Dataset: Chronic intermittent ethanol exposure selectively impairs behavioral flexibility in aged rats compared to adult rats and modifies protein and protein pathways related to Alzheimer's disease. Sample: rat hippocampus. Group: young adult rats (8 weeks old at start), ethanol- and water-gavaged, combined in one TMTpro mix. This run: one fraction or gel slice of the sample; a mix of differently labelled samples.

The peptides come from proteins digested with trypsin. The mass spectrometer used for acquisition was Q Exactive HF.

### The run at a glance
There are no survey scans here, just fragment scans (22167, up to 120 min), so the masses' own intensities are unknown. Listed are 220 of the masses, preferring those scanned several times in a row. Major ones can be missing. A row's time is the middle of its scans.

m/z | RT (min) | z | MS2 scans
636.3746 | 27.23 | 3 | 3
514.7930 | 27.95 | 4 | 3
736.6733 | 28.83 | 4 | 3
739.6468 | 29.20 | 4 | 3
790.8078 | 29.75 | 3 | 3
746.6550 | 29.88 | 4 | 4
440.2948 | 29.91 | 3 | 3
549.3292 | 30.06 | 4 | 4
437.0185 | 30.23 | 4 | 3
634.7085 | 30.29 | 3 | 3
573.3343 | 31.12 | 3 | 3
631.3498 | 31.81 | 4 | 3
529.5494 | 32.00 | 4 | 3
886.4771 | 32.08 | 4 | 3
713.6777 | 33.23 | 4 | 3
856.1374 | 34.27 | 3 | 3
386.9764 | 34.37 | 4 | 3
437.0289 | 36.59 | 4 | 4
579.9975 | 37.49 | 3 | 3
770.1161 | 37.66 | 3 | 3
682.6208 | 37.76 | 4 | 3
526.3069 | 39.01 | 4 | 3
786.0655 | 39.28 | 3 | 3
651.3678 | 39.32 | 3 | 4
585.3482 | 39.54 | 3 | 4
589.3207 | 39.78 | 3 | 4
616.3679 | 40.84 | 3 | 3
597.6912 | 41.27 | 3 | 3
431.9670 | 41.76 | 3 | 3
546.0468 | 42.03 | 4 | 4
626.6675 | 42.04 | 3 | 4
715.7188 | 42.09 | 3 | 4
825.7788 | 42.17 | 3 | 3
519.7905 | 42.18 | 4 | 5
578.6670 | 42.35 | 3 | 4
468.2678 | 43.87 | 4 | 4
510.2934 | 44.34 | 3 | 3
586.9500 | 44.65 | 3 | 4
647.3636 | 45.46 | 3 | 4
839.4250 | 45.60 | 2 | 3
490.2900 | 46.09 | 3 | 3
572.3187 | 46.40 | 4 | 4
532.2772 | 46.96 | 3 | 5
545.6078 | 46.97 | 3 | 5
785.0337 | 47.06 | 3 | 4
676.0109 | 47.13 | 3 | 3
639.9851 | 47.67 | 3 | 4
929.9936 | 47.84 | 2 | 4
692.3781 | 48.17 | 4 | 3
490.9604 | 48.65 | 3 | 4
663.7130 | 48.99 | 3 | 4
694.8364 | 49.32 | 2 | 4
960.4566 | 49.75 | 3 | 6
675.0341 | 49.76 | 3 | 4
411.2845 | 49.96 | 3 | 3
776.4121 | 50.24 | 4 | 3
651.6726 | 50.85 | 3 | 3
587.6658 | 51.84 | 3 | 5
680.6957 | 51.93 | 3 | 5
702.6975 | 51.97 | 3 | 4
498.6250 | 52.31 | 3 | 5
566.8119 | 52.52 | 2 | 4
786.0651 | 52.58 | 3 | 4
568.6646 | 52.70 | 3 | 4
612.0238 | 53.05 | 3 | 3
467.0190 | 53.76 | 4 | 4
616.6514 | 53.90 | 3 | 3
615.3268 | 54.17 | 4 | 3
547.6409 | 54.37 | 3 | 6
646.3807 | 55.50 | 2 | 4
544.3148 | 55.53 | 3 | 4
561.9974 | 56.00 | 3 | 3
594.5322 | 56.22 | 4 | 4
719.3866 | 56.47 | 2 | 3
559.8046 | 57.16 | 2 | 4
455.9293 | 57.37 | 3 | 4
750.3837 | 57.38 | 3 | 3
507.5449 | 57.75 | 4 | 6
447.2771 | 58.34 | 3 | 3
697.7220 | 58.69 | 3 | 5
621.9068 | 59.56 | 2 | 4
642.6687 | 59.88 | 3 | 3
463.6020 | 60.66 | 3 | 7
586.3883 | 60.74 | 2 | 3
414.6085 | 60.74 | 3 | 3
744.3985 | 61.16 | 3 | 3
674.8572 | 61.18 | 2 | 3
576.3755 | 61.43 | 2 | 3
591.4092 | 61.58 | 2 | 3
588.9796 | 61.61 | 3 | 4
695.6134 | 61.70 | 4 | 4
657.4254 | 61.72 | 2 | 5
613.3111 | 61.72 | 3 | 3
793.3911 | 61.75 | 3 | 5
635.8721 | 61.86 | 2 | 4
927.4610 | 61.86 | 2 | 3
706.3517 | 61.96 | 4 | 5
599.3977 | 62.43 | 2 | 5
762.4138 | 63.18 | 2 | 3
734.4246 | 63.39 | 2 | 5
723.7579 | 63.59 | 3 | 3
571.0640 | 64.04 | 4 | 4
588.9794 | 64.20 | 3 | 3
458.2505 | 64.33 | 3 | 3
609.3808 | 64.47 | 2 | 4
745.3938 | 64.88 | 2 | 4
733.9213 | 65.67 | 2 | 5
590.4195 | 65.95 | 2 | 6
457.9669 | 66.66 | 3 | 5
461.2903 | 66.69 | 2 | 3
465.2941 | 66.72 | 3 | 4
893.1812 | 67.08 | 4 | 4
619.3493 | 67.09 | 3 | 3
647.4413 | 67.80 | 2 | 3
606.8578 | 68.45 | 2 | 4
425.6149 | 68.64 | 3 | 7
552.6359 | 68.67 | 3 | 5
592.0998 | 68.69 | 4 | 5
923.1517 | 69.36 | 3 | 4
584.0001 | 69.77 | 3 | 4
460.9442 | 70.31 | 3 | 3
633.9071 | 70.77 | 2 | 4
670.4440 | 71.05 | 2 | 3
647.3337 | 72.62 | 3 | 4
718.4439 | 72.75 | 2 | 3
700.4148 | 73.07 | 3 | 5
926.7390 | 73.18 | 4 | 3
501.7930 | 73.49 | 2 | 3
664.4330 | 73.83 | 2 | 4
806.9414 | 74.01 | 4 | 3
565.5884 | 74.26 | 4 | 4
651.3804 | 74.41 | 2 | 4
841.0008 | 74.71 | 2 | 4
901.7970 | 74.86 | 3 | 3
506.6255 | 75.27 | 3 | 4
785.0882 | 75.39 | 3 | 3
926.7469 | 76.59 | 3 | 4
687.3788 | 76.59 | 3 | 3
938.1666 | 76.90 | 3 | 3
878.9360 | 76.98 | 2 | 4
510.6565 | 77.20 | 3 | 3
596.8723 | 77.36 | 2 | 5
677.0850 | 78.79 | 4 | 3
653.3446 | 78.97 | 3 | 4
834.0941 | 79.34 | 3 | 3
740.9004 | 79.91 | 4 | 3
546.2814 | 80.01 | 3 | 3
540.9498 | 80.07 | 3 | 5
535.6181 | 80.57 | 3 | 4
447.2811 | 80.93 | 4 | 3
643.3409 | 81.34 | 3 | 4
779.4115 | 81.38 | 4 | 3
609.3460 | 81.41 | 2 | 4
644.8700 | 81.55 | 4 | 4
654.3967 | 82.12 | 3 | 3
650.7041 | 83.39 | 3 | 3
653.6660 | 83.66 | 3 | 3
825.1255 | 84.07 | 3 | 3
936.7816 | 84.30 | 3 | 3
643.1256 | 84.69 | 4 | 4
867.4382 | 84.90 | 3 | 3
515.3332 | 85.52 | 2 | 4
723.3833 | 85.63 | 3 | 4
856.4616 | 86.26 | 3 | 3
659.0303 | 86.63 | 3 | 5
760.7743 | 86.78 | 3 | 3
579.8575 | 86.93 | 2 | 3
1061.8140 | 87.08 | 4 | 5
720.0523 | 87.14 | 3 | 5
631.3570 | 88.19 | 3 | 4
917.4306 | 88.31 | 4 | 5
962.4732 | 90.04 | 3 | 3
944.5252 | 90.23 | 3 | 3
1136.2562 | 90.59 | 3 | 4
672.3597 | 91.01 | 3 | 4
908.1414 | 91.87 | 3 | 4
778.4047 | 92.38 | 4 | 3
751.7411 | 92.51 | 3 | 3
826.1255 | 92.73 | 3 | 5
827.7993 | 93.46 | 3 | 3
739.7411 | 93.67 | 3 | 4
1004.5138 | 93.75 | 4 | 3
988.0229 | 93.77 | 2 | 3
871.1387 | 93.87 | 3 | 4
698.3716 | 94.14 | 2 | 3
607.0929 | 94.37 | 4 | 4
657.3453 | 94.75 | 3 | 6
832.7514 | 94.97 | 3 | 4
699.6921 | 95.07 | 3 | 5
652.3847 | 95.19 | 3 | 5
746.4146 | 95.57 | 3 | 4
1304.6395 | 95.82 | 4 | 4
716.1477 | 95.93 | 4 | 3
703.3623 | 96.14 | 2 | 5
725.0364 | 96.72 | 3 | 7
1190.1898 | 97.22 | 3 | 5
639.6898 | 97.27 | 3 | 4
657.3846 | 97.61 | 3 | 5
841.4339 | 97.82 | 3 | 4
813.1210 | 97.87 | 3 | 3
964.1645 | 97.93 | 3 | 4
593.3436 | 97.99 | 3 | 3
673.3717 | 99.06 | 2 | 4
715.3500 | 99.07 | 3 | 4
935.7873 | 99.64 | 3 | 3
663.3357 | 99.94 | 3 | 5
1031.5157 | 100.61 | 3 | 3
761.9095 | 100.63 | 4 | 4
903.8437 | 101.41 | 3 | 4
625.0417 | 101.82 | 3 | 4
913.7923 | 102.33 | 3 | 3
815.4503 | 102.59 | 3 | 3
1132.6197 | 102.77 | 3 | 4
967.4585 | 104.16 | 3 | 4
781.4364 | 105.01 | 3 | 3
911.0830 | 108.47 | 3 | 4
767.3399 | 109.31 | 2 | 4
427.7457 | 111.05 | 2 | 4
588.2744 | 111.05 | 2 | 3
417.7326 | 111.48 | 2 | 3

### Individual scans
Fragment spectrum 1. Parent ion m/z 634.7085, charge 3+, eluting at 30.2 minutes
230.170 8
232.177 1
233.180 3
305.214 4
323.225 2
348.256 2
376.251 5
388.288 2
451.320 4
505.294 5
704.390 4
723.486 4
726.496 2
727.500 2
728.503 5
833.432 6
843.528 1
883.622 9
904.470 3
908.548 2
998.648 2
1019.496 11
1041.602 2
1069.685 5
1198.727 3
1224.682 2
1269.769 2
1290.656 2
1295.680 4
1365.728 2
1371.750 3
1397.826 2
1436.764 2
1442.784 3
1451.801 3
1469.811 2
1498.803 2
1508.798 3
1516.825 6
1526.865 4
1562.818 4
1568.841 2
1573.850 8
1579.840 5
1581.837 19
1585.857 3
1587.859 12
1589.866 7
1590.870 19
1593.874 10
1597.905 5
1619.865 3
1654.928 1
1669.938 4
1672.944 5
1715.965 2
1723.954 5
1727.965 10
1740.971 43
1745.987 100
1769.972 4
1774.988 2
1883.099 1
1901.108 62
Peptide candidates:
1. (+304.21)-AEQAEADK(+304.21)K(+304.21) (prob. 0.90)
Protein: Tropomyosin alpha-1 chain (Tpm1, P04692) (or a close relative)
Peak labels:
* 305.214 = whole tag
* 348.256 = a1
* 376.251 = b1
* 451.320 = y1
* 505.294 = b2
* 704.390 = b4
* 833.432 = b5
* 883.622 = y2
* 904.470 = b6
* 998.648 = y3
* 1019.496 = b7
* 1069.685 = y4
* 1198.727 = y5
* 1269.769 = y6
* 1397.826 = y7
* 1451.801 = b8
* 1526.865 = y8

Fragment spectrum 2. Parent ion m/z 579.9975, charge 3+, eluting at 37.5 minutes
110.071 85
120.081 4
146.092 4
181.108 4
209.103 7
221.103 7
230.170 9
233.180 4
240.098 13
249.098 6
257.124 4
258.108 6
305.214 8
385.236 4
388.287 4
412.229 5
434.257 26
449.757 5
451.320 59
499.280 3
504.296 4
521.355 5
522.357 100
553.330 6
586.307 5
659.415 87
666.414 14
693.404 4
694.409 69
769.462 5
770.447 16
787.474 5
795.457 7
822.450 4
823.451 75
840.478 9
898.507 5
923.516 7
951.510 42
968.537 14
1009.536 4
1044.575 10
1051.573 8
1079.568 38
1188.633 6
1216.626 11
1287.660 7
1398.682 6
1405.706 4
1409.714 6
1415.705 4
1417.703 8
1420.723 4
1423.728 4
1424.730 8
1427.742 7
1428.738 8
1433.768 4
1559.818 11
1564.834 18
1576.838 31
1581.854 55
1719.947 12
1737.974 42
Peptide candidates:
1. (+304.21)-EFIEQQHAK(+304.21) (prob. 0.99)
Protein: NADH dehydrogenase [ubiquinone] 1 beta subcomplex subunit 10 (Ndufb10, A6HCX0)
Peak labels:
* 110.071 = imm(H)
* 120.081 = imm(F)
* 181.108 = int. HA-CO
* 209.103 = int. HA
* 240.098 = int. EQ-H2O
* 257.124 = int. QQ
* 258.108 = int. EQ
* 305.214 = whole tag
* 434.257 = b1
* 449.757 = y5-NH3^2
* 451.320 = y1
* 522.357 = y2
* 553.330 = a2
* 659.415 = y3
* 666.414 = a3
* 694.409 = b3
* 769.462 = y4-H2O
* 770.447 = y4-NH3
* 787.474 = y4
* 795.457 = a4
* 823.451 = b4
* 898.507 = y5-NH3
* 923.516 = a5
* 951.510 = b5
* 1044.575 = y6
* 1051.573 = a6
* 1079.568 = b6
* 1188.633 = a7
* 1216.626 = b7
* 1287.660 = b8
* 1737.974 = prec

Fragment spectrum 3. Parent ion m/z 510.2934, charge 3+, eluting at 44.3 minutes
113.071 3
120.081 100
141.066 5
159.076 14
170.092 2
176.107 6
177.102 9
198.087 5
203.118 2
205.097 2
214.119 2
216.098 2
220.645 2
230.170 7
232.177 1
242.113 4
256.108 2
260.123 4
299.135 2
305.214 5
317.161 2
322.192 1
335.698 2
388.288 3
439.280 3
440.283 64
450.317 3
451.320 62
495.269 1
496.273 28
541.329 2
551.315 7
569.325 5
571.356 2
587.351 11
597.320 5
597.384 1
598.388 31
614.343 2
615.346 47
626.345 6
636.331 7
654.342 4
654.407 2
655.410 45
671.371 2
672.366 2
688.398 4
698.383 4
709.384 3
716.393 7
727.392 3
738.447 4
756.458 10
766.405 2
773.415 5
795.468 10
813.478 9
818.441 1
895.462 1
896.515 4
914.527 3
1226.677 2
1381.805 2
Peptide candidates:
1. (+304.21)-FYTGTGFK(+304.21) (prob. 0.99)
Protein: V-type proton ATPase 116 kDa subunit a 1 (Atp6v0a1, P25286)
Peak labels:
* 120.081 = imm(F)
* 141.066 = int. TG-H2O
* 159.076 = int. TG
* 177.102 = int. GF-CO
* 198.087 = int. GTG-H2O
* 205.097 = int. GF
* 216.098 = int. GTG
* 242.113 = int. TGT-H2O
* 260.123 = int. TGT
* 305.214 = whole tag
* 451.320 = y1
* 587.351 = a2
* 598.388 = y2
* 615.346 = b2
* 655.410 = y3
* 688.398 = a3
* 698.383 = b3-H2O
* 716.393 = b3
* 738.447 = y4-H2O
* 756.458 = y4
* 773.415 = b4
* 795.468 = y5-H2O
* 813.478 = y5
* 896.515 = y6-H2O
* 914.527 = y6

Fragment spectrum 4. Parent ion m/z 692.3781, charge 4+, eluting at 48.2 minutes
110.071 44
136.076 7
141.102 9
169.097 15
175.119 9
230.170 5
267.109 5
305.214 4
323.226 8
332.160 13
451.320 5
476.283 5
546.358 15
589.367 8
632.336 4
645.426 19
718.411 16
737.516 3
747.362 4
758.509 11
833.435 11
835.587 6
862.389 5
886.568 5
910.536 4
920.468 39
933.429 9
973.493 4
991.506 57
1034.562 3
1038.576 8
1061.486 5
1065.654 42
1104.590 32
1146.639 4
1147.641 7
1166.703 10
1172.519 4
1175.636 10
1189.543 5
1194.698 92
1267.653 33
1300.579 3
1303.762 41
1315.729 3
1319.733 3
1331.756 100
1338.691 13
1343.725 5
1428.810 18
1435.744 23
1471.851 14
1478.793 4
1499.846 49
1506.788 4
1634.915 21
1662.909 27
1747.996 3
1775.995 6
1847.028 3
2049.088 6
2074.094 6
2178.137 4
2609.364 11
Peptide candidates:
1. (+304.21)-K(+304.21)VNDEHPAYLASDEITTVR (prob. 0.99)
Protein: Dynamin-like GTPase OPA1, mitochondrial (Opa1, Q2TA68)
Peak labels:
* 110.071 = imm(H)
* 136.076 = imm(Y)
* 141.102 = int. PA-CO
* 169.097 = int. PA
* 175.119 = y1
* 267.109 = int. EH
* 305.214 = whole tag
* 332.160 = int. PAY
* 476.283 = y4
* 589.367 = y5
* 718.411 = y6
* 737.516 = b1
* 833.435 = y7
* 920.468 = y8
* 973.493 = y9-H2O
* 991.506 = y9
* 1065.654 = b4
* 1104.590 = y10
* 1166.703 = a5
* 1194.698 = b5
* 1267.653 = y11
* 1303.762 = a6
* 1331.756 = b6
* 1338.691 = y12
* 1428.810 = b7
* 1435.744 = y13
* 1471.851 = a8
* 1499.846 = b8
* 1634.915 = a9
* 1662.909 = b9
* 1747.996 = a10
* 1775.995 = b10
* 1847.028 = b11
* 2049.088 = b13
* 2178.137 = b14

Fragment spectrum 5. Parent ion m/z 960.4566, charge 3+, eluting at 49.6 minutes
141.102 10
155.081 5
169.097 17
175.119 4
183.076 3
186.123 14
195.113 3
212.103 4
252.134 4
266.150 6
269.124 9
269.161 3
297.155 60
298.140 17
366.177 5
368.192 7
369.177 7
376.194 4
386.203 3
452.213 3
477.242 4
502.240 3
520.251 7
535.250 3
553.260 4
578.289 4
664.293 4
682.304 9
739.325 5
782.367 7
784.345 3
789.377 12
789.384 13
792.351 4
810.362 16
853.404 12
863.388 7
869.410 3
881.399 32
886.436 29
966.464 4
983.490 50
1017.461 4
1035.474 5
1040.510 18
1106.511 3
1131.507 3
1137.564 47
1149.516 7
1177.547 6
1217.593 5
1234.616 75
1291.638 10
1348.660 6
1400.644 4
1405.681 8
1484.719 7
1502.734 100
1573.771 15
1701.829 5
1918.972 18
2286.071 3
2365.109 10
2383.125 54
Peptide candidates:
1. (+42.01)-SAPAQPPAEGTEGAAPGGGPPGPPPNTTSNR (prob. 0.99)
Protein: Vesicle-associated membrane protein 1 (Vamp1, Q63666)
Peak labels:
* 141.102 = int. AP-CO
* 155.081 = int. PG
* 169.097 = int. AP
* 175.119 = y1
* 183.076 = b2-H2O
* 195.113 = int. PP
* 212.103 = int. PN
* 252.134 = int. GPP
* 266.150 = int. PPA
* 269.124 = int. PGGG
* 297.155 = int. PAQ
* 298.140 = b3
* 366.177 = int. PGGGP
* 368.192 = int. APAQ
* 369.177 = b4
* 376.194 = y3
* 452.213 = int. PPAEG
* 477.242 = y4
* 553.260 = int. PPAEGT
* 578.289 = y5
* 789.384 = y7
* 869.410 = y8-NH3
* 886.436 = y8
* 966.464 = y21^2
* 983.490 = y9
* 1040.510 = y10
* 1137.564 = y11
* 1217.593 = y12-NH3
* 1234.616 = y12
* 1291.638 = y13
* 1348.660 = y14
* 1405.681 = y15
* 1484.719 = y16-H2O
* 1502.734 = y16
* 1573.771 = y17
* 1701.829 = y19
* 2286.071 = y25
* 2365.109 = y26-H2O
* 2383.125 = y26

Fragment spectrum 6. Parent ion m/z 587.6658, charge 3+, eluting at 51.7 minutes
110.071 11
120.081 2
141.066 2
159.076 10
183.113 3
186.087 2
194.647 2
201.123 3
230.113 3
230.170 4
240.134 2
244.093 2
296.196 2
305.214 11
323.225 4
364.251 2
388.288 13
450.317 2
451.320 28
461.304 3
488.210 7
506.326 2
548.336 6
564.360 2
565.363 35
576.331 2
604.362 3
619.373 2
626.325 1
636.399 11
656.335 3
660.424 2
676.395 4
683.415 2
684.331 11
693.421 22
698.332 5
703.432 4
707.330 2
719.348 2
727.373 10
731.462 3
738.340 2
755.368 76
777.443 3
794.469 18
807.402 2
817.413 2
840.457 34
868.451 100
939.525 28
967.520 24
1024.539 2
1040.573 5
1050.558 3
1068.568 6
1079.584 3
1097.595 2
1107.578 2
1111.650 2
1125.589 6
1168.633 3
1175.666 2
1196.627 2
Peptide candidates:
1. (+42.01)-SSDRPVALVTGANK(+304.21) (prob. 0.99)
Protein: Carbonyl reductase [NADPH] 1 (Cbr1, P47727)
Peak labels:
* 141.066 = int. TG-H2O
* 159.076 = int. TG
* 183.113 = int. VT-H2O
* 186.087 = int. AN
* 201.123 = int. VT
* 230.113 = int. TGA
* 305.214 = whole tag
* 451.320 = y1
* 488.210 = b4
* 548.336 = y2-NH3
* 565.363 = y2
* 619.373 = y3-NH3
* 636.399 = y3
* 656.335 = a6
* 676.395 = y4-NH3
* 684.331 = b6
* 693.421 = y4
* 727.373 = a7
* 738.340 = b7-NH3
* 755.368 = b7
* 777.443 = y5-NH3
* 794.469 = y5
* 840.457 = a8
* 868.451 = b8
* 939.525 = a9
* 967.520 = b9
* 1040.573 = a10
* 1050.558 = b10-H2O
* 1068.568 = b10
* 1097.595 = a11
* 1107.578 = b11-H2O
* 1125.589 = b11
* 1168.633 = a12
* 1196.627 = b12

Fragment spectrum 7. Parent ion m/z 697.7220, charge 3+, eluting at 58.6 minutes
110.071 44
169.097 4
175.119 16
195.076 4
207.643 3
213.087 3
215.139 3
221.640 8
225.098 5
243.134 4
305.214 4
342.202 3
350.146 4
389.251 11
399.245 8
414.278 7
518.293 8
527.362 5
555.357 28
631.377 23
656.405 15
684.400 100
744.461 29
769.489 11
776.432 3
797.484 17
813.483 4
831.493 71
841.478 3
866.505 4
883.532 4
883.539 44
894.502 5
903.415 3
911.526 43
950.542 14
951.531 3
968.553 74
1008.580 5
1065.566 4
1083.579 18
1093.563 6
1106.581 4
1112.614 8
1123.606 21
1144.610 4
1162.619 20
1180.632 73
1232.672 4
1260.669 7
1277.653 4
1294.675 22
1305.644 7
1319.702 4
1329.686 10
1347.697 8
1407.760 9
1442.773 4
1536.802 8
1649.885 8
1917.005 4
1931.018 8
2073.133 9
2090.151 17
Peptide candidates:
1. (+304.21)-HLEINPDHSIIETLR (prob. 0.99)
Protein: Heat shock protein HSP 90-alpha (Hsp90aa1, P82995)
Peak labels:
* 110.071 = imm(H)
* 175.119 = y1
* 213.087 = int. PD
* 215.139 = int. TL
* 221.640 = b1^2
* 225.098 = int. HS
* 243.134 = int. LE
* 305.214 = whole tag
* 350.146 = int. PDH
* 389.251 = y3
* 399.245 = b4^2
* 414.278 = a1
* 518.293 = y4
* 527.362 = a2
* 555.357 = b2
* 631.377 = y5
* 656.405 = a3
* 684.400 = b3
* 744.461 = y6
* 769.489 = a4
* 797.484 = b4
* 813.483 = y7-H2O
* 831.493 = y7
* 883.532 = a5
* 894.502 = b5-NH3
* 911.526 = b5
* 950.542 = y8-H2O
* 951.531 = y8-NH3
* 968.553 = y8
* 1008.580 = b6
* 1065.566 = y9-H2O
* 1083.579 = y9
* 1106.581 = b7-NH3
* 1123.606 = b7
* 1162.619 = y10-H2O
* 1180.632 = y10
* 1232.672 = a8
* 1260.669 = b8
* 1277.653 = y11-NH3
* 1294.675 = y11
* 1319.702 = a9
* 1329.686 = b9-H2O
* 1347.697 = b9
* 1407.760 = y12
* 1442.773 = b10-H2O
* 1536.802 = y13
* 1649.885 = y14

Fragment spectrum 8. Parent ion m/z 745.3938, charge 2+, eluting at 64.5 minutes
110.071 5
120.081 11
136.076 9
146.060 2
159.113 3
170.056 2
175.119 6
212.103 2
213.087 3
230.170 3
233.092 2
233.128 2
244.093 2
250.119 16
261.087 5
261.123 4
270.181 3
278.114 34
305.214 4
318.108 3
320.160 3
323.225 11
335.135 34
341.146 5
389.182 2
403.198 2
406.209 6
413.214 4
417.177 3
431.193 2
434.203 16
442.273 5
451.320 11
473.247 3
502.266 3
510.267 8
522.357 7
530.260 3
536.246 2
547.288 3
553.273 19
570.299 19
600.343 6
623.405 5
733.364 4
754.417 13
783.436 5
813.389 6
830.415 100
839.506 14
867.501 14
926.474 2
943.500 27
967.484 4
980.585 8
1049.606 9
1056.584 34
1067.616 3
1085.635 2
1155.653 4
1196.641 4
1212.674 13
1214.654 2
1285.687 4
Peptide candidates:
1. NYGVIIPYPPSNR (prob. 0.99)
Protein: Cytoplasmic FMR1-interacting protein (Cyfip2, A0A0G2JT63)
Peak labels:
* 136.076 = imm(Y)
* 175.119 = y1
* 233.128 = int. PY-CO
* 250.119 = a2
* 261.087 = b2-NH3
* 261.123 = int. PY
* 270.181 = int. GVI
* 278.114 = b2
* 318.108 = b3-NH3
* 320.160 = int. YGV
* 335.135 = b3
* 406.209 = a4
* 417.177 = b4-NH3
* 434.203 = b4
* 473.247 = y4
* 530.260 = b5-NH3
* 547.288 = b5
* 553.273 = y5-NH3
* 570.299 = y5
* 733.364 = y6
* 813.389 = y7-NH3
* 830.415 = y7
* 926.474 = y8-NH3
* 943.500 = y8
* 1056.584 = y9
* 1155.653 = y10
* 1212.674 = y11

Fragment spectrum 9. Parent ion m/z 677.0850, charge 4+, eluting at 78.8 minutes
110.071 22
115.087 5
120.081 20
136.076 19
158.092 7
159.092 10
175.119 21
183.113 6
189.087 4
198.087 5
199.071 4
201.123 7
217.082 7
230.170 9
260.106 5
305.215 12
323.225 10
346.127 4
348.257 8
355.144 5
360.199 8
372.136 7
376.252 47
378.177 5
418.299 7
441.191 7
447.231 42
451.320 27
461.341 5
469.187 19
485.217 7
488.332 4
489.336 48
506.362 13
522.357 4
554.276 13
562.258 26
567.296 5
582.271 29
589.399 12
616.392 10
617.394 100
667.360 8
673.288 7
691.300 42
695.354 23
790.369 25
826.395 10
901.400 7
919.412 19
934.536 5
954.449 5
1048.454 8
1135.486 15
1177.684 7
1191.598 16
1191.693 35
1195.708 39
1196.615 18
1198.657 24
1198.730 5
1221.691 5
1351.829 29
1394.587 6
Peptide candidates:
1. (+304.21)-ALQPPC(+57.02)NLLMQSEEVEDSGGAR (prob. 0.99)
Protein: Long-chain-fatty-acid--CoA ligase 6 (Acsl6, P33124)
Peak labels:
* 158.092 = y1-NH3
* 175.119 = y1
* 189.087 = int. SE-CO
* 199.071 = int. SE-H2O
* 217.082 = int. SE
* 260.106 = int. MQ
* 305.215 = whole tag
* 346.127 = int. SEE
* 348.257 = a1
* 355.144 = int. PPC(+57.02)
* 360.199 = y4
* 372.136 = int. PC(+57.02)N
* 376.252 = b1
* 447.231 = y5
* 461.341 = a2
* 469.187 = int. PPC(+57.02)N
* 485.217 = int. PC(+57.02)NL
* 489.336 = b2
* 562.258 = y6
* 582.271 = int. PPC(+57.02)NL
* 589.399 = a3
* 617.394 = b3
* 673.288 = y7-H2O
* 691.300 = y7
* 695.354 = int. PPC(+57.02)NLL
* 790.369 = y8
* 901.400 = y9-H2O
* 919.412 = y9
* 1048.454 = y10
* 1135.486 = y11
* 1198.657 = b8
* 1394.587 = y13

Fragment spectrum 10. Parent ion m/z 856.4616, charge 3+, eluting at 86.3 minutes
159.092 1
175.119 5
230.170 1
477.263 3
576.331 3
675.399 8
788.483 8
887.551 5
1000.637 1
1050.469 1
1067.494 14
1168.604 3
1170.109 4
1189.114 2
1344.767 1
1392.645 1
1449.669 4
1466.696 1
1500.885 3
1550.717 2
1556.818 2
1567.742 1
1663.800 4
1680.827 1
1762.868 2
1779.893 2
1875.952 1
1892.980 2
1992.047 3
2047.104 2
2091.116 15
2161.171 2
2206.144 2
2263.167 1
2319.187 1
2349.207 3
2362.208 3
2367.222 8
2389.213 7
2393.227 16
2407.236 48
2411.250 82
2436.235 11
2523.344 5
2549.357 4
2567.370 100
Peptide candidates:
1. (+304.21)-GDVVIVLTGWRPGSGFTNTMR (prob. 0.99)
Protein: Pyruvate kinase PKM (Pkm, P11980)
Peak labels:
* 159.092 = imm(W)
* 175.119 = y1
* 477.263 = b2
* 576.331 = b3
* 675.399 = b4
* 788.483 = b5
* 887.551 = b6
* 1000.637 = b7
* 1050.469 = y10-NH3
* 1067.494 = y10
* 1392.645 = y12-NH3
* 1449.669 = y13-NH3
* 1466.696 = y13
* 1500.885 = b11
* 1550.717 = y14-NH3
* 1567.742 = y14
* 1663.800 = y15-NH3
* 1680.827 = y15
* 1762.868 = y16-NH3
* 1779.893 = y16
* 1875.952 = y17-NH3
* 1892.980 = y17
* 1992.047 = y18
* 2091.116 = y19
* 2161.171 = b18
* 2206.144 = y20
* 2567.370 = prec

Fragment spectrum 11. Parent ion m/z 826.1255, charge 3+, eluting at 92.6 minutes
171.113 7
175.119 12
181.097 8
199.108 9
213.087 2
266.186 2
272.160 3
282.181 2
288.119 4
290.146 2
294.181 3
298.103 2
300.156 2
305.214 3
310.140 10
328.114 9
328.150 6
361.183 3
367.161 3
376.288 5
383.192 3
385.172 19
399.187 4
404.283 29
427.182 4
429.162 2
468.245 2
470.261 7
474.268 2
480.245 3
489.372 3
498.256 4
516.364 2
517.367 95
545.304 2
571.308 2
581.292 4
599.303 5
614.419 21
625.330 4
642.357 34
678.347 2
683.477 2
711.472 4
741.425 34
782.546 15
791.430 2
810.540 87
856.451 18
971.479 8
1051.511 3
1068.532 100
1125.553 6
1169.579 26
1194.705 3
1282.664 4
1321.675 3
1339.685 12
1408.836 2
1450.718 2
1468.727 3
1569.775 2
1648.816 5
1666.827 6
Peptide candidates:
1. (+304.21)-VLPPVPTEGLTPDDVPALADR (prob. 0.99)
Protein: 1-acyl-sn-glycerol-3-phosphate acyltransferase (Agpat1, F7EQT9)
Peak labels:
* 171.113 = int. GL
* 175.119 = y1
* 181.097 = y3^2
* 199.108 = int. PT
* 213.087 = int. PD
* 272.160 = int. GLT
* 282.181 = int. PAL
* 288.119 = int. TEG
* 290.146 = y2
* 294.181 = int. PPV
* 300.156 = int. EGL
* 305.214 = whole tag
* 310.140 = int. PTE-H2O
* 328.114 = int. PDD
* 328.150 = int. PTE
* 361.183 = y3
* 376.288 = a1
* 383.192 = int. DVPA
* 385.172 = int. PTEG
* 404.283 = b1
* 427.182 = int. PDDV
* 429.162 = int. TPDD
* 468.245 = int. PALAD
* 474.268 = y4
* 489.372 = a2
* 498.256 = int. PTEGL
* 517.367 = b2
* 545.304 = y5
* 581.292 = int. PVPTEG
* 599.303 = int. PTEGLT
* 614.419 = b3
* 625.330 = y6-NH3
* 642.357 = y6
* 683.477 = a4
* 711.472 = b4
* 741.425 = y7
* 782.546 = a5
* 810.540 = b5
* 856.451 = y8
* 971.479 = y9
* 1051.511 = y10-NH3
* 1068.532 = y10
* 1169.579 = y11
* 1194.705 = b9
* 1282.664 = y12
* 1321.675 = y13-H2O
* 1339.685 = y13
* 1408.836 = b11
* 1450.718 = y14-H2O
* 1468.727 = y14
* 1569.775 = y15
* 1648.816 = y16-H2O
* 1666.827 = y16

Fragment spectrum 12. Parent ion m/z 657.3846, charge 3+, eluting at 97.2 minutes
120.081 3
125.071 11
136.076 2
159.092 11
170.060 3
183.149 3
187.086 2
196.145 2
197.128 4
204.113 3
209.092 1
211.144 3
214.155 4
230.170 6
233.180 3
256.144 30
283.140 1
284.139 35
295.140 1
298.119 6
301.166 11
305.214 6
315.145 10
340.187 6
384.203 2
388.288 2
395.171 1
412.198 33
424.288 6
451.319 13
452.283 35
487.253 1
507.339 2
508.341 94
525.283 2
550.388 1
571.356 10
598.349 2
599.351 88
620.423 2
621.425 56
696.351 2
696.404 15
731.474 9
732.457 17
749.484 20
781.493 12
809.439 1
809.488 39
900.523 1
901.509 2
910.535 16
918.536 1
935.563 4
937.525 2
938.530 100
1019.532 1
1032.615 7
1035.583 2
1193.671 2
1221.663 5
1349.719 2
Peptide candidates:
1. (+304.21)-FFPLEPWQIGK(+304.21) (prob. 0.99)
Protein: D-dopachrome decarboxylase (Ddt, P80254)
Peak labels:
* 120.081 = imm(F)
* 159.092 = imm(W)
* 183.149 = int. PL-CO
* 211.144 = int. PL
* 256.144 = int. PW-CO
* 284.139 = int. PW
* 305.214 = whole tag
* 315.145 = int. WQ
* 340.187 = int. PLE
* 412.198 = int. PWQ
* 424.288 = a1
* 451.319 = y1
* 452.283 = b1
* 487.253 = int. FPLE
* 508.341 = y2
* 525.283 = int. PWQI
* 571.356 = a2
* 599.351 = b2
* 621.425 = y3
* 696.404 = b3
* 731.474 = y4-H2O
* 732.457 = y4-NH3
* 749.484 = y4
* 781.493 = a4
* 809.488 = b4
* 910.535 = a5
* 918.536 = y5-NH3
* 935.563 = y5
* 938.530 = b5
* 1032.615 = y6
* 1035.583 = b6
* 1193.671 = a7
* 1221.663 = b7
* 1349.719 = b8

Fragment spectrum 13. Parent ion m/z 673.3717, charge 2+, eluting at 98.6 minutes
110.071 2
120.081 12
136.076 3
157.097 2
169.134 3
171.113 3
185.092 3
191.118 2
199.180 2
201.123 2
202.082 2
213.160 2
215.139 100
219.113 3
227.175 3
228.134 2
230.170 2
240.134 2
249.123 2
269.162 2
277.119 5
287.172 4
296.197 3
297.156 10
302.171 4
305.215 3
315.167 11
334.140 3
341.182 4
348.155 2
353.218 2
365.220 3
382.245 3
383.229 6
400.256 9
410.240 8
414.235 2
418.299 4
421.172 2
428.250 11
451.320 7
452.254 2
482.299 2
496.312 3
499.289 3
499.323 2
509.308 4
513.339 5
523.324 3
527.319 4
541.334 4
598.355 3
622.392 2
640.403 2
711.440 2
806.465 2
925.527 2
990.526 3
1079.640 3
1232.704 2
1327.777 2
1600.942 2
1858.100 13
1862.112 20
Peptide candidates:
1. LGGSLIVAFEGSPV (prob. 0.99)
Protein: Destrin (Dstn, Q7M0E3)
Peak labels:
* 120.081 = imm(F)
* 157.097 = int. SP-CO
* 171.113 = b2
* 185.092 = int. SP
* 191.118 = int. AF-CO
* 199.180 = int. LI-CO
* 201.123 = int. SL
* 202.082 = int. GGS
* 213.160 = int. IV
* 215.139 = y2
* 219.113 = int. AF
* 227.175 = int. LI
* 228.134 = b3
* 249.123 = int. FE-CO
* 277.119 = int. FE
* 287.172 = a4
* 297.156 = b4-H2O
* 302.171 = y3
* 315.167 = b4
* 334.140 = int. FEG
* 341.182 = y4-H2O
* 348.155 = int. AFE
* 400.256 = a5
* 410.240 = b5-H2O
* 421.172 = int. FEGS
* 428.250 = b5
* 513.339 = a6
* 523.324 = b6-H2O
* 541.334 = b6
* 622.392 = b7-H2O
* 640.403 = b7
* 711.440 = b8

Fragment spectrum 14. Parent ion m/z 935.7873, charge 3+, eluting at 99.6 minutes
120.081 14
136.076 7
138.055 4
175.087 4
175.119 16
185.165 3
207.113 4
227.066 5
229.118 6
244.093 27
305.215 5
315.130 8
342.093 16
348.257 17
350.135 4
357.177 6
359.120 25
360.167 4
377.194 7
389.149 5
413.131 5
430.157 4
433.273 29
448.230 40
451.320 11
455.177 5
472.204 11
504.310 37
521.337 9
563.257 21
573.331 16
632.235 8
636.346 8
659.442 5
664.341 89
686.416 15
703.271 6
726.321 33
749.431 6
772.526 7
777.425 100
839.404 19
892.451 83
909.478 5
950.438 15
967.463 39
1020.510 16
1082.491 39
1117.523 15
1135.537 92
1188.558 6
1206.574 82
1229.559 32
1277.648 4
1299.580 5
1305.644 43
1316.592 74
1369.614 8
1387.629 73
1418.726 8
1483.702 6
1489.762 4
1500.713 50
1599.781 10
Peptide candidates:
1. (+304.21)-QAC(+57.02)LDQDAVIASFDQLYDAW(+15.99)R (prob. 0.90)
Protein: Hyaluronan and proteoglycan link protein 1 (Hapln1, P03994)
Peak labels:
* 120.081 = imm(F)
* 136.076 = imm(Y)
* 175.119 = y1
* 229.118 = int. LD
* 244.093 = int. DQ
* 305.215 = whole tag
* 315.130 = int. QDA
* 350.135 = int. SFD
* 357.177 = int. LDQ
* 359.120 = int. DQD
* 360.167 = y2-NH3
* 377.194 = y2
* 389.149 = int. C(+57.02)LD
* 430.157 = int. DQDA
* 433.273 = b1
* 448.230 = y3
* 472.204 = int. LDQD
* 504.310 = b2
* 563.257 = y4
* 636.346 = a3
* 664.341 = b3
* 726.321 = y5
* 749.431 = a4
* 777.425 = b4
* 839.404 = y6
* 892.451 = b5
* 950.438 = y7-NH3
* 967.463 = y7
* 1020.510 = b6
* 1082.491 = y8
* 1117.523 = b7-H2O
* 1135.537 = b7
* 1188.558 = b8-H2O
* 1206.574 = b8
* 1229.559 = y9
* 1277.648 = a9
* 1305.644 = b9
* 1316.592 = y10
* 1369.614 = y11-H2O
* 1387.629 = y11
* 1418.726 = b10
* 1489.762 = b11
* 1500.713 = y12
* 1599.781 = y13

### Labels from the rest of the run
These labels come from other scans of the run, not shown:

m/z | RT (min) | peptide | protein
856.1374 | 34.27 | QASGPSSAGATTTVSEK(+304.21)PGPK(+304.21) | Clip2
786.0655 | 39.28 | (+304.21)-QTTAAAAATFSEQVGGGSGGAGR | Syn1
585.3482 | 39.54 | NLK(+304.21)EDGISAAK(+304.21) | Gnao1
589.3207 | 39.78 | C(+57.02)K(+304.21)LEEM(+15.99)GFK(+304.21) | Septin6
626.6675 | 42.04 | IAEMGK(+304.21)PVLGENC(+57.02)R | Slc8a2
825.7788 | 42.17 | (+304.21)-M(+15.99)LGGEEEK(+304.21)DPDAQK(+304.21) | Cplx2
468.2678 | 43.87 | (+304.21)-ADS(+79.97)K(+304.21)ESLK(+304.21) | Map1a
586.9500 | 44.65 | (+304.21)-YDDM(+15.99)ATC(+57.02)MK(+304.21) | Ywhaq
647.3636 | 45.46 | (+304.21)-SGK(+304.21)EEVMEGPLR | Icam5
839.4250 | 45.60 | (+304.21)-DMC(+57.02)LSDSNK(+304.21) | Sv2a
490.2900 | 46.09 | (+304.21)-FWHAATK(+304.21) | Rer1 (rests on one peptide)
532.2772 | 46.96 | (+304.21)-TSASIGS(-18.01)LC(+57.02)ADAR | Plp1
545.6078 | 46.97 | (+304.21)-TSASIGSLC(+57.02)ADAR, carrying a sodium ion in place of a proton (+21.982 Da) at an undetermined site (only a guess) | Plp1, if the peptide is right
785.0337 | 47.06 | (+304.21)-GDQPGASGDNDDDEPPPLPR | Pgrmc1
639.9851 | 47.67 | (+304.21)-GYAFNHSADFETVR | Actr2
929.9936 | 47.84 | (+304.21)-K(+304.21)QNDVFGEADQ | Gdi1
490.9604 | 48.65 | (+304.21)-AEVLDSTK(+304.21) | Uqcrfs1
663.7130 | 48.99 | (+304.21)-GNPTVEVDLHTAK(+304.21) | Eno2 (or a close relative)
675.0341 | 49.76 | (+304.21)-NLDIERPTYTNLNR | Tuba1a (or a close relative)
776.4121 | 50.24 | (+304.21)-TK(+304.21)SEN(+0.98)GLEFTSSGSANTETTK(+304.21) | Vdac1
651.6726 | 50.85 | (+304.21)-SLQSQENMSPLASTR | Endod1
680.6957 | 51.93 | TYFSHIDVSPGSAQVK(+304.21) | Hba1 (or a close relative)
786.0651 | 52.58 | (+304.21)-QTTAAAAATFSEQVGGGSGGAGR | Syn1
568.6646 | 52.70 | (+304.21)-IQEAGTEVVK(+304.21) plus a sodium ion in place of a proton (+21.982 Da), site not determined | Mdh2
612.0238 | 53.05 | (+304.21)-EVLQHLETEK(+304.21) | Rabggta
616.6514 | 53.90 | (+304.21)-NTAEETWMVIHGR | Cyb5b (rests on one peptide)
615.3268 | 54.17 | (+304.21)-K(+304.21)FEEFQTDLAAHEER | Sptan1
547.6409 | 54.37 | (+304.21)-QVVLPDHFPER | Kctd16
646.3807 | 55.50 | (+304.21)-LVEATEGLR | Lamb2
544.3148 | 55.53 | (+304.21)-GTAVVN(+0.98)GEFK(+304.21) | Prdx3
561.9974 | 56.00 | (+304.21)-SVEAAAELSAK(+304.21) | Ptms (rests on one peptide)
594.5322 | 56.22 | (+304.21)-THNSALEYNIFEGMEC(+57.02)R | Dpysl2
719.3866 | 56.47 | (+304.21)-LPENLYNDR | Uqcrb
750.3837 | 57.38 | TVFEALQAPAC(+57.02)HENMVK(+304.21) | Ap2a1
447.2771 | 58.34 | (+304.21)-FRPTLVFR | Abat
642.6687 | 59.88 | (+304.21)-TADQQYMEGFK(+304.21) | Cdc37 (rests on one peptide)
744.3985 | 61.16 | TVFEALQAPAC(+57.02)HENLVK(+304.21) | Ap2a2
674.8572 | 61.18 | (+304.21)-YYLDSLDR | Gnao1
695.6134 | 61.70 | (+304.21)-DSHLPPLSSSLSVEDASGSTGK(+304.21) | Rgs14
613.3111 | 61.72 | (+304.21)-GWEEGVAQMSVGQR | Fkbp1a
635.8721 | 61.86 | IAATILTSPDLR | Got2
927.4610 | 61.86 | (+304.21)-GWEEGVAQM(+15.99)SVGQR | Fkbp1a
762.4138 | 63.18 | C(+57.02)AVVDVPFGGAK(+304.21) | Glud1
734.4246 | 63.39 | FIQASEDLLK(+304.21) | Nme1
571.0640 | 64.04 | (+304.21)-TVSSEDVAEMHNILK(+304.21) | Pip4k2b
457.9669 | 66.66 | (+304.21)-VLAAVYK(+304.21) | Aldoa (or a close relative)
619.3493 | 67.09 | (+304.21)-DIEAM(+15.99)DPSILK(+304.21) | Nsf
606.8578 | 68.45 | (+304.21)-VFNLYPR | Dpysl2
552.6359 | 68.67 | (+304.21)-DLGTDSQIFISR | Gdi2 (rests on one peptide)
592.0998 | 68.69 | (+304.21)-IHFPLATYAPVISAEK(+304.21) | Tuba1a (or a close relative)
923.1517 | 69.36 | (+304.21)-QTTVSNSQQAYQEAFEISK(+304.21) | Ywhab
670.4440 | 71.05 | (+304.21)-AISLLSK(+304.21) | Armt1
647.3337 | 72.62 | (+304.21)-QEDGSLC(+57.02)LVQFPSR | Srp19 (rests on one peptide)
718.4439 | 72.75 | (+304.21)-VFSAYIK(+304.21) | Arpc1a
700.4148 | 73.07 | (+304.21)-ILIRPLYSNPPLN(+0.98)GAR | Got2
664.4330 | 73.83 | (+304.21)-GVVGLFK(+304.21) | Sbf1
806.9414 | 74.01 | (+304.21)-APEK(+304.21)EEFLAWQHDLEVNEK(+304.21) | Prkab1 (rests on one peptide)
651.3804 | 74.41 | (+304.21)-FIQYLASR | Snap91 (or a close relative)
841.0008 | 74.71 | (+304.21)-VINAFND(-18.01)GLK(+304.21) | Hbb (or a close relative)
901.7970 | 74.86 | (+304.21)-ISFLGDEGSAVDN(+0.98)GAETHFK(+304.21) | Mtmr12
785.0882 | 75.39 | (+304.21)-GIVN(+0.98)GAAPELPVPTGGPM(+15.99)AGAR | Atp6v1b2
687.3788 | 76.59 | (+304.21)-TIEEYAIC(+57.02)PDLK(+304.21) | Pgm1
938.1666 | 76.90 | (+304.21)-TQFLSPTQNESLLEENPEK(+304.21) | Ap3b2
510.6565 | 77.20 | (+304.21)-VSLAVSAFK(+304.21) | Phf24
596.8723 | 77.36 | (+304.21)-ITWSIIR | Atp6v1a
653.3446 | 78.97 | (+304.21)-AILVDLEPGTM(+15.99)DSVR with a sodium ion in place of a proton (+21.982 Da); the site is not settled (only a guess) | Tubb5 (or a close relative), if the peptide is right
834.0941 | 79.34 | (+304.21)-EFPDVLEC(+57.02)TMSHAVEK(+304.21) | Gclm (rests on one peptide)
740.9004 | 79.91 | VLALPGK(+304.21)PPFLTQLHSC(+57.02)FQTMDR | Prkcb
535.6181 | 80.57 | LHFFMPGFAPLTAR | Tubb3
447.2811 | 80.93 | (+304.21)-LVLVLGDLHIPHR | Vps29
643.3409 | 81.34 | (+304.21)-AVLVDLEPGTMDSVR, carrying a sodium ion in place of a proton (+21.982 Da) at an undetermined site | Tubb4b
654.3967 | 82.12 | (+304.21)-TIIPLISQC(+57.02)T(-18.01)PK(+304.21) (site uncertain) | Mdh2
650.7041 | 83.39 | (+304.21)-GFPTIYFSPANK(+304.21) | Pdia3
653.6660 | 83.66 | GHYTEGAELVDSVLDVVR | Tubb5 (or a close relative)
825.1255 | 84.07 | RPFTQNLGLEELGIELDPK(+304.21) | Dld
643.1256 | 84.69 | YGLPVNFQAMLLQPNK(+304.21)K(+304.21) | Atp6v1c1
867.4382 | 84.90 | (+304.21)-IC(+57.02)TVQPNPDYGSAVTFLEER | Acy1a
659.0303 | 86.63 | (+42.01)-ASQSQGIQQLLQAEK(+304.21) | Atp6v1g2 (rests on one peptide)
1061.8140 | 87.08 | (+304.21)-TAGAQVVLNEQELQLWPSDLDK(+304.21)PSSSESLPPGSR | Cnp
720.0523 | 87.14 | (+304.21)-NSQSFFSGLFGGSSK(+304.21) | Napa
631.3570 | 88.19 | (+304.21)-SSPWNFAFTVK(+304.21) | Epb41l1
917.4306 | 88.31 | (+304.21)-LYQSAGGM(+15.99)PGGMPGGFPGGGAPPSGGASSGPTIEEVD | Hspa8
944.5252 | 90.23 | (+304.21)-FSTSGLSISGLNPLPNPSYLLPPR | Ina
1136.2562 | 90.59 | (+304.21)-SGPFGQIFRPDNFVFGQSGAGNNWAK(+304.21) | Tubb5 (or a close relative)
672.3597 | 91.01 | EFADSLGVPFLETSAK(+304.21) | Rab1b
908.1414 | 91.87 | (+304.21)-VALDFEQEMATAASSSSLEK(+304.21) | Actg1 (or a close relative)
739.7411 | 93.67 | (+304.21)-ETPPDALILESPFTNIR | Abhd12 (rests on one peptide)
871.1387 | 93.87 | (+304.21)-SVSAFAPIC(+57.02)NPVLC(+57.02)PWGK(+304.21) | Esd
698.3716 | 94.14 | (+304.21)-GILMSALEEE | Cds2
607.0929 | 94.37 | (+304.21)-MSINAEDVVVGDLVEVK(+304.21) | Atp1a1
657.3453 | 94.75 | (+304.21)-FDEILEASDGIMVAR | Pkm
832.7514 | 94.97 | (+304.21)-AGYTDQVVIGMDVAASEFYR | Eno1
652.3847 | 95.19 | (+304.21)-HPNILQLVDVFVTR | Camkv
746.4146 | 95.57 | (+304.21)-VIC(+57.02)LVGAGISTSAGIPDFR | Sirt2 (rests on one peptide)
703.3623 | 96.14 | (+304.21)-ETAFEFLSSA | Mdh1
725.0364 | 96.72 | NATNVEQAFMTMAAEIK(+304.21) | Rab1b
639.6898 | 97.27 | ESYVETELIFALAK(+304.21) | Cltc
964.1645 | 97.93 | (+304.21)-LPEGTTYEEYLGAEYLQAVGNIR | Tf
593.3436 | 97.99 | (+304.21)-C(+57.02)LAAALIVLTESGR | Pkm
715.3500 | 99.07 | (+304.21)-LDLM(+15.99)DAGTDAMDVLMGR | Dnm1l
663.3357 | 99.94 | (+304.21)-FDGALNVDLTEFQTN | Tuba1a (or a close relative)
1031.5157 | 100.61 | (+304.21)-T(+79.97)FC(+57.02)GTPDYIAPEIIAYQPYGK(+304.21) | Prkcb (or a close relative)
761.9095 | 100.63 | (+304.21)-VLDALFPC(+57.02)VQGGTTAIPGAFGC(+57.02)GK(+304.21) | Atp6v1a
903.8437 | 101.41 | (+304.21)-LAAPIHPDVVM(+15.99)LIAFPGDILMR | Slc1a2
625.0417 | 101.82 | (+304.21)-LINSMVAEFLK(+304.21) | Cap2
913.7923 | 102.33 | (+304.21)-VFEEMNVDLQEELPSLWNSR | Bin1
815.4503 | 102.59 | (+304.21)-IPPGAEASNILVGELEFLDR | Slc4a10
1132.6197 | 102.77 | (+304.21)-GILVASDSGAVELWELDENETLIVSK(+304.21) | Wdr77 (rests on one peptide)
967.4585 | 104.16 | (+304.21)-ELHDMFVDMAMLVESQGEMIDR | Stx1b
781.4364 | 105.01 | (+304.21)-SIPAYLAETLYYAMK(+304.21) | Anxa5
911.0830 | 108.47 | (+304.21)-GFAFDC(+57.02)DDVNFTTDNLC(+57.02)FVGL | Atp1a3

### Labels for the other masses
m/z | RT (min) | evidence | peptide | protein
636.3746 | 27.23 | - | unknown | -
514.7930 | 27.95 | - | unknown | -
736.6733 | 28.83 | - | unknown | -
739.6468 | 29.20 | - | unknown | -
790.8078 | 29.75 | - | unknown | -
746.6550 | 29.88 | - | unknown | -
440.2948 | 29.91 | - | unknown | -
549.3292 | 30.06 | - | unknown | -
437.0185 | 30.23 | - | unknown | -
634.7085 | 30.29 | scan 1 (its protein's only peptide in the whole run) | (+304.21)-AEQAEADK(+304.21)K(+304.21) | Tpm1 (or a close relative) (rests on one peptide)
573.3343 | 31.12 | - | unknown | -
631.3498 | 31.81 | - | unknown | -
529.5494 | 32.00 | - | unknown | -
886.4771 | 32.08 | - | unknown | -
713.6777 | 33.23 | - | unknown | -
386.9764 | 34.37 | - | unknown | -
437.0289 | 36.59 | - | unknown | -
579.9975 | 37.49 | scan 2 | (+304.21)-EFIEQQHAK(+304.21) | Ndufb10
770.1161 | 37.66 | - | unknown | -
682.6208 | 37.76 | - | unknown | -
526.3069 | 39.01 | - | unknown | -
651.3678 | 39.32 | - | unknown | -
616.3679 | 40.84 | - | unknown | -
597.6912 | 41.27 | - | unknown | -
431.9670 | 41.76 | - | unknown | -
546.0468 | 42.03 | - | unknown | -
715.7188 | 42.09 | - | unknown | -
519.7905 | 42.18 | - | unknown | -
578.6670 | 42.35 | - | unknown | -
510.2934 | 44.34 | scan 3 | (+304.21)-FYTGTGFK(+304.21) | Atp6v0a1
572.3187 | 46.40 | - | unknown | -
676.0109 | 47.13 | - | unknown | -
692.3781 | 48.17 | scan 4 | (+304.21)-K(+304.21)VNDEHPAYLASDEITTVR | Opa1
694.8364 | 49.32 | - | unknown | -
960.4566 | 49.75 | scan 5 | (+42.01)-SAPAQPPAEGTEGAAPGGGPPGPPPNTTSNR | Vamp1
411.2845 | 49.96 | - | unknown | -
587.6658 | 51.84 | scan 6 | (+42.01)-SSDRPVALVTGANK(+304.21) | Cbr1
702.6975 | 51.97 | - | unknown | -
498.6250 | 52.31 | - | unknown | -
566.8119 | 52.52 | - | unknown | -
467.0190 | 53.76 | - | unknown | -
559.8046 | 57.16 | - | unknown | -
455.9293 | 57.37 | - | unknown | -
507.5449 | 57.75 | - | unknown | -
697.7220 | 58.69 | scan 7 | (+304.21)-HLEINPDHSIIETLR | Hsp90aa1
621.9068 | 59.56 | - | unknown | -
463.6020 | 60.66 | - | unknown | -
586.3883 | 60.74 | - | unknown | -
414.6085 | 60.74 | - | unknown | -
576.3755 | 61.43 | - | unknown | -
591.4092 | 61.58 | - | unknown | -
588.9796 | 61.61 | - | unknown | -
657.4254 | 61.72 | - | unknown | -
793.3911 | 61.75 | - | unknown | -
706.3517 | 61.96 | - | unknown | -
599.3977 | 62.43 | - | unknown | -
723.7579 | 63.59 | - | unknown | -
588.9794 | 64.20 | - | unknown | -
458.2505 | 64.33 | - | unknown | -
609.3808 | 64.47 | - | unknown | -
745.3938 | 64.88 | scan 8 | NYGVIIPYPPSNR | Cyfip2
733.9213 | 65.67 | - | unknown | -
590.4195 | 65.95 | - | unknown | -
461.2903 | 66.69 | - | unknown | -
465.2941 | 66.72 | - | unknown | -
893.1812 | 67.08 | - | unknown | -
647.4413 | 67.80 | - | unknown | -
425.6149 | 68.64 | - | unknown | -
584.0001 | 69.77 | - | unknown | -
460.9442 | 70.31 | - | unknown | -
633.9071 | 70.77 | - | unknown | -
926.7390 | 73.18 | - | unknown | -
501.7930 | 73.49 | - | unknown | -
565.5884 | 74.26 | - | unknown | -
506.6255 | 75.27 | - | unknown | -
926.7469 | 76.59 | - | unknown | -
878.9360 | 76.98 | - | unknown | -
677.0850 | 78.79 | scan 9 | (+304.21)-ALQPPC(+57.02)NLLMQSEEVEDSGGAR | Acsl6
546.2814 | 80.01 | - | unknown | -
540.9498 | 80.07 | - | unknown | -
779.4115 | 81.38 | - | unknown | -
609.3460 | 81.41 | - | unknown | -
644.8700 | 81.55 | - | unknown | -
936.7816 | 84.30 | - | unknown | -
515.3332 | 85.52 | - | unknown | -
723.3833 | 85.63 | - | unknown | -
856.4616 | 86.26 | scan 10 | (+304.21)-GDVVIVLTGWRPGSGFTNTMR | Pkm
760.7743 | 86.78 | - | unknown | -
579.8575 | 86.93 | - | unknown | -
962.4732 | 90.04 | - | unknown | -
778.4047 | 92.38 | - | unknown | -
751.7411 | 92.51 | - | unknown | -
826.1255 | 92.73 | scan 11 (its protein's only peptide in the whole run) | (+304.21)-VLPPVPTEGLTPDDVPALADR | Agpat1 (rests on one peptide)
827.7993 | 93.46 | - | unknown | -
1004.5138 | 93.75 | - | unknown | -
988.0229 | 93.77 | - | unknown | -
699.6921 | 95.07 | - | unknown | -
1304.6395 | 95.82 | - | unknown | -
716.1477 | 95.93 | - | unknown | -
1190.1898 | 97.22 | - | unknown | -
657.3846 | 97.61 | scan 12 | (+304.21)-FFPLEPWQIGK(+304.21) | Ddt
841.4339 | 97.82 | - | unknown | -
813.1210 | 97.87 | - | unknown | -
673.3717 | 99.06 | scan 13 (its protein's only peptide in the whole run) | LGGSLIVAFEGSPV | Dstn (rests on one peptide)
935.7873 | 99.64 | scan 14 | (+304.21)-QAC(+57.02)LDQDAVIASFDQLYDAW(+15.99)R | Hapln1
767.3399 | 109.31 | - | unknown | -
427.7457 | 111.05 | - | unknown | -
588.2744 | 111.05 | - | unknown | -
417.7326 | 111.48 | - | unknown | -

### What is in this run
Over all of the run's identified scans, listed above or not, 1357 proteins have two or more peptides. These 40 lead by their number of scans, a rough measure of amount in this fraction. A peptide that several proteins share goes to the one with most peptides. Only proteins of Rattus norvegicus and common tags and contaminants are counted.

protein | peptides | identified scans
Spectrin alpha chain, non-erythrocytic 1 (Sptan1, P16086) | 44 | 74
Pyruvate kinase PKM (Pkm, P11980) | 18 | 74
Tubulin beta-5 chain (Tubb5, P69897) | 20 | 68
Sodium/potassium-transporting ATPase subunit alpha-3 (Atp1a3, P06687) | 25 | 63
Tubulin alpha-1A chain (Tuba1a, P68370) (or a close relative) | 17 | 57
Microtubule-associated protein 2 (Map2, P15146) | 26 | 46
14-3-3 protein zeta/delta (Ywhaz, P63102) | 9 | 46
Clathrin heavy chain 1 (Cltc, P11442) | 24 | 43
Actin, cytoplasmic 2 (Actg1, P63259) (or a close relative) | 15 | 42
2',3'-cyclic-nucleotide 3'-phosphodiesterase (Cnp, P13233) | 10 | 41
Synapsin-1 (Syn1, P09951) | 14 | 40
Microtubule-associated protein 1A (Map1a, P34926) | 19 | 39
Glyceraldehyde-3-phosphate dehydrogenase (Gapdh, P04797) | 9 | 35
Calcium/calmodulin-dependent protein kinase type II subunit alpha (Camk2a, P11275) | 13 | 33
Dihydropyrimidinase-related protein 2 (Dpysl2, P47942) | 13 | 32
Microtubule-associated protein 1B (Map1b, P15205) | 25 | 31
Dynamin-1 (Dnm1, P21575) | 17 | 31
Heat shock cognate 71 kDa protein (Hspa8, P63018) | 13 | 31
Myelin proteolipid protein (Plp1, P60203) | 7 | 31
V-type proton ATPase catalytic subunit A (Atp6v1a, A0A1W2Q641) | 16 | 30
Plectin (Plec, P30427) | 20 | 29
ATP synthase F(1) complex subunit alpha, mitochondrial (Atp5f1a, P15999) | 10 | 29
Malate dehydrogenase, cytoplasmic (Mdh1, O88989) | 8 | 28
Spectrin beta chain, non-erythrocytic 2 (Sptbn2, Q9QWN8) | 19 | 26
Excitatory amino acid transporter 2 (Slc1a2, P31596) | 8 | 25
Aconitate hydratase, mitochondrial (Aco2, Q9ER34) | 14 | 24
Glutamate dehydrogenase 1, mitochondrial (Glud1, P10860) | 15 | 23
Vesicle-fusing ATPase (Nsf, Q9QUL6) | 11 | 23
Protein bassoon (Bsn, O88778) | 16 | 22
Gamma-enolase (Eno2, P07323) | 9 | 22
Creatine kinase B-type (Ckb, P07335) | 6 | 22
Spectrin beta chain (Sptbn1, A6JQC5) | 14 | 21
14-3-3 protein epsilon (Ywhae, P62260) | 13 | 21
Neurochondrin (Ncdn, O35095) | 12 | 21
Neurofilament light polypeptide (Nefl, P19527) | 10 | 21
Neurofilament medium polypeptide (Nefm, P12839) | 14 | 20
Phosphoglycerate kinase 1 (Pgk1, P16617) | 8 | 20
Syntaxin-1B (Stx1b, P61265) | 6 | 20
Contactin-1 (Cntn1, Q63198) | 11 | 19
Fatty acid synthase (Fasn, P12785) | 11 | 19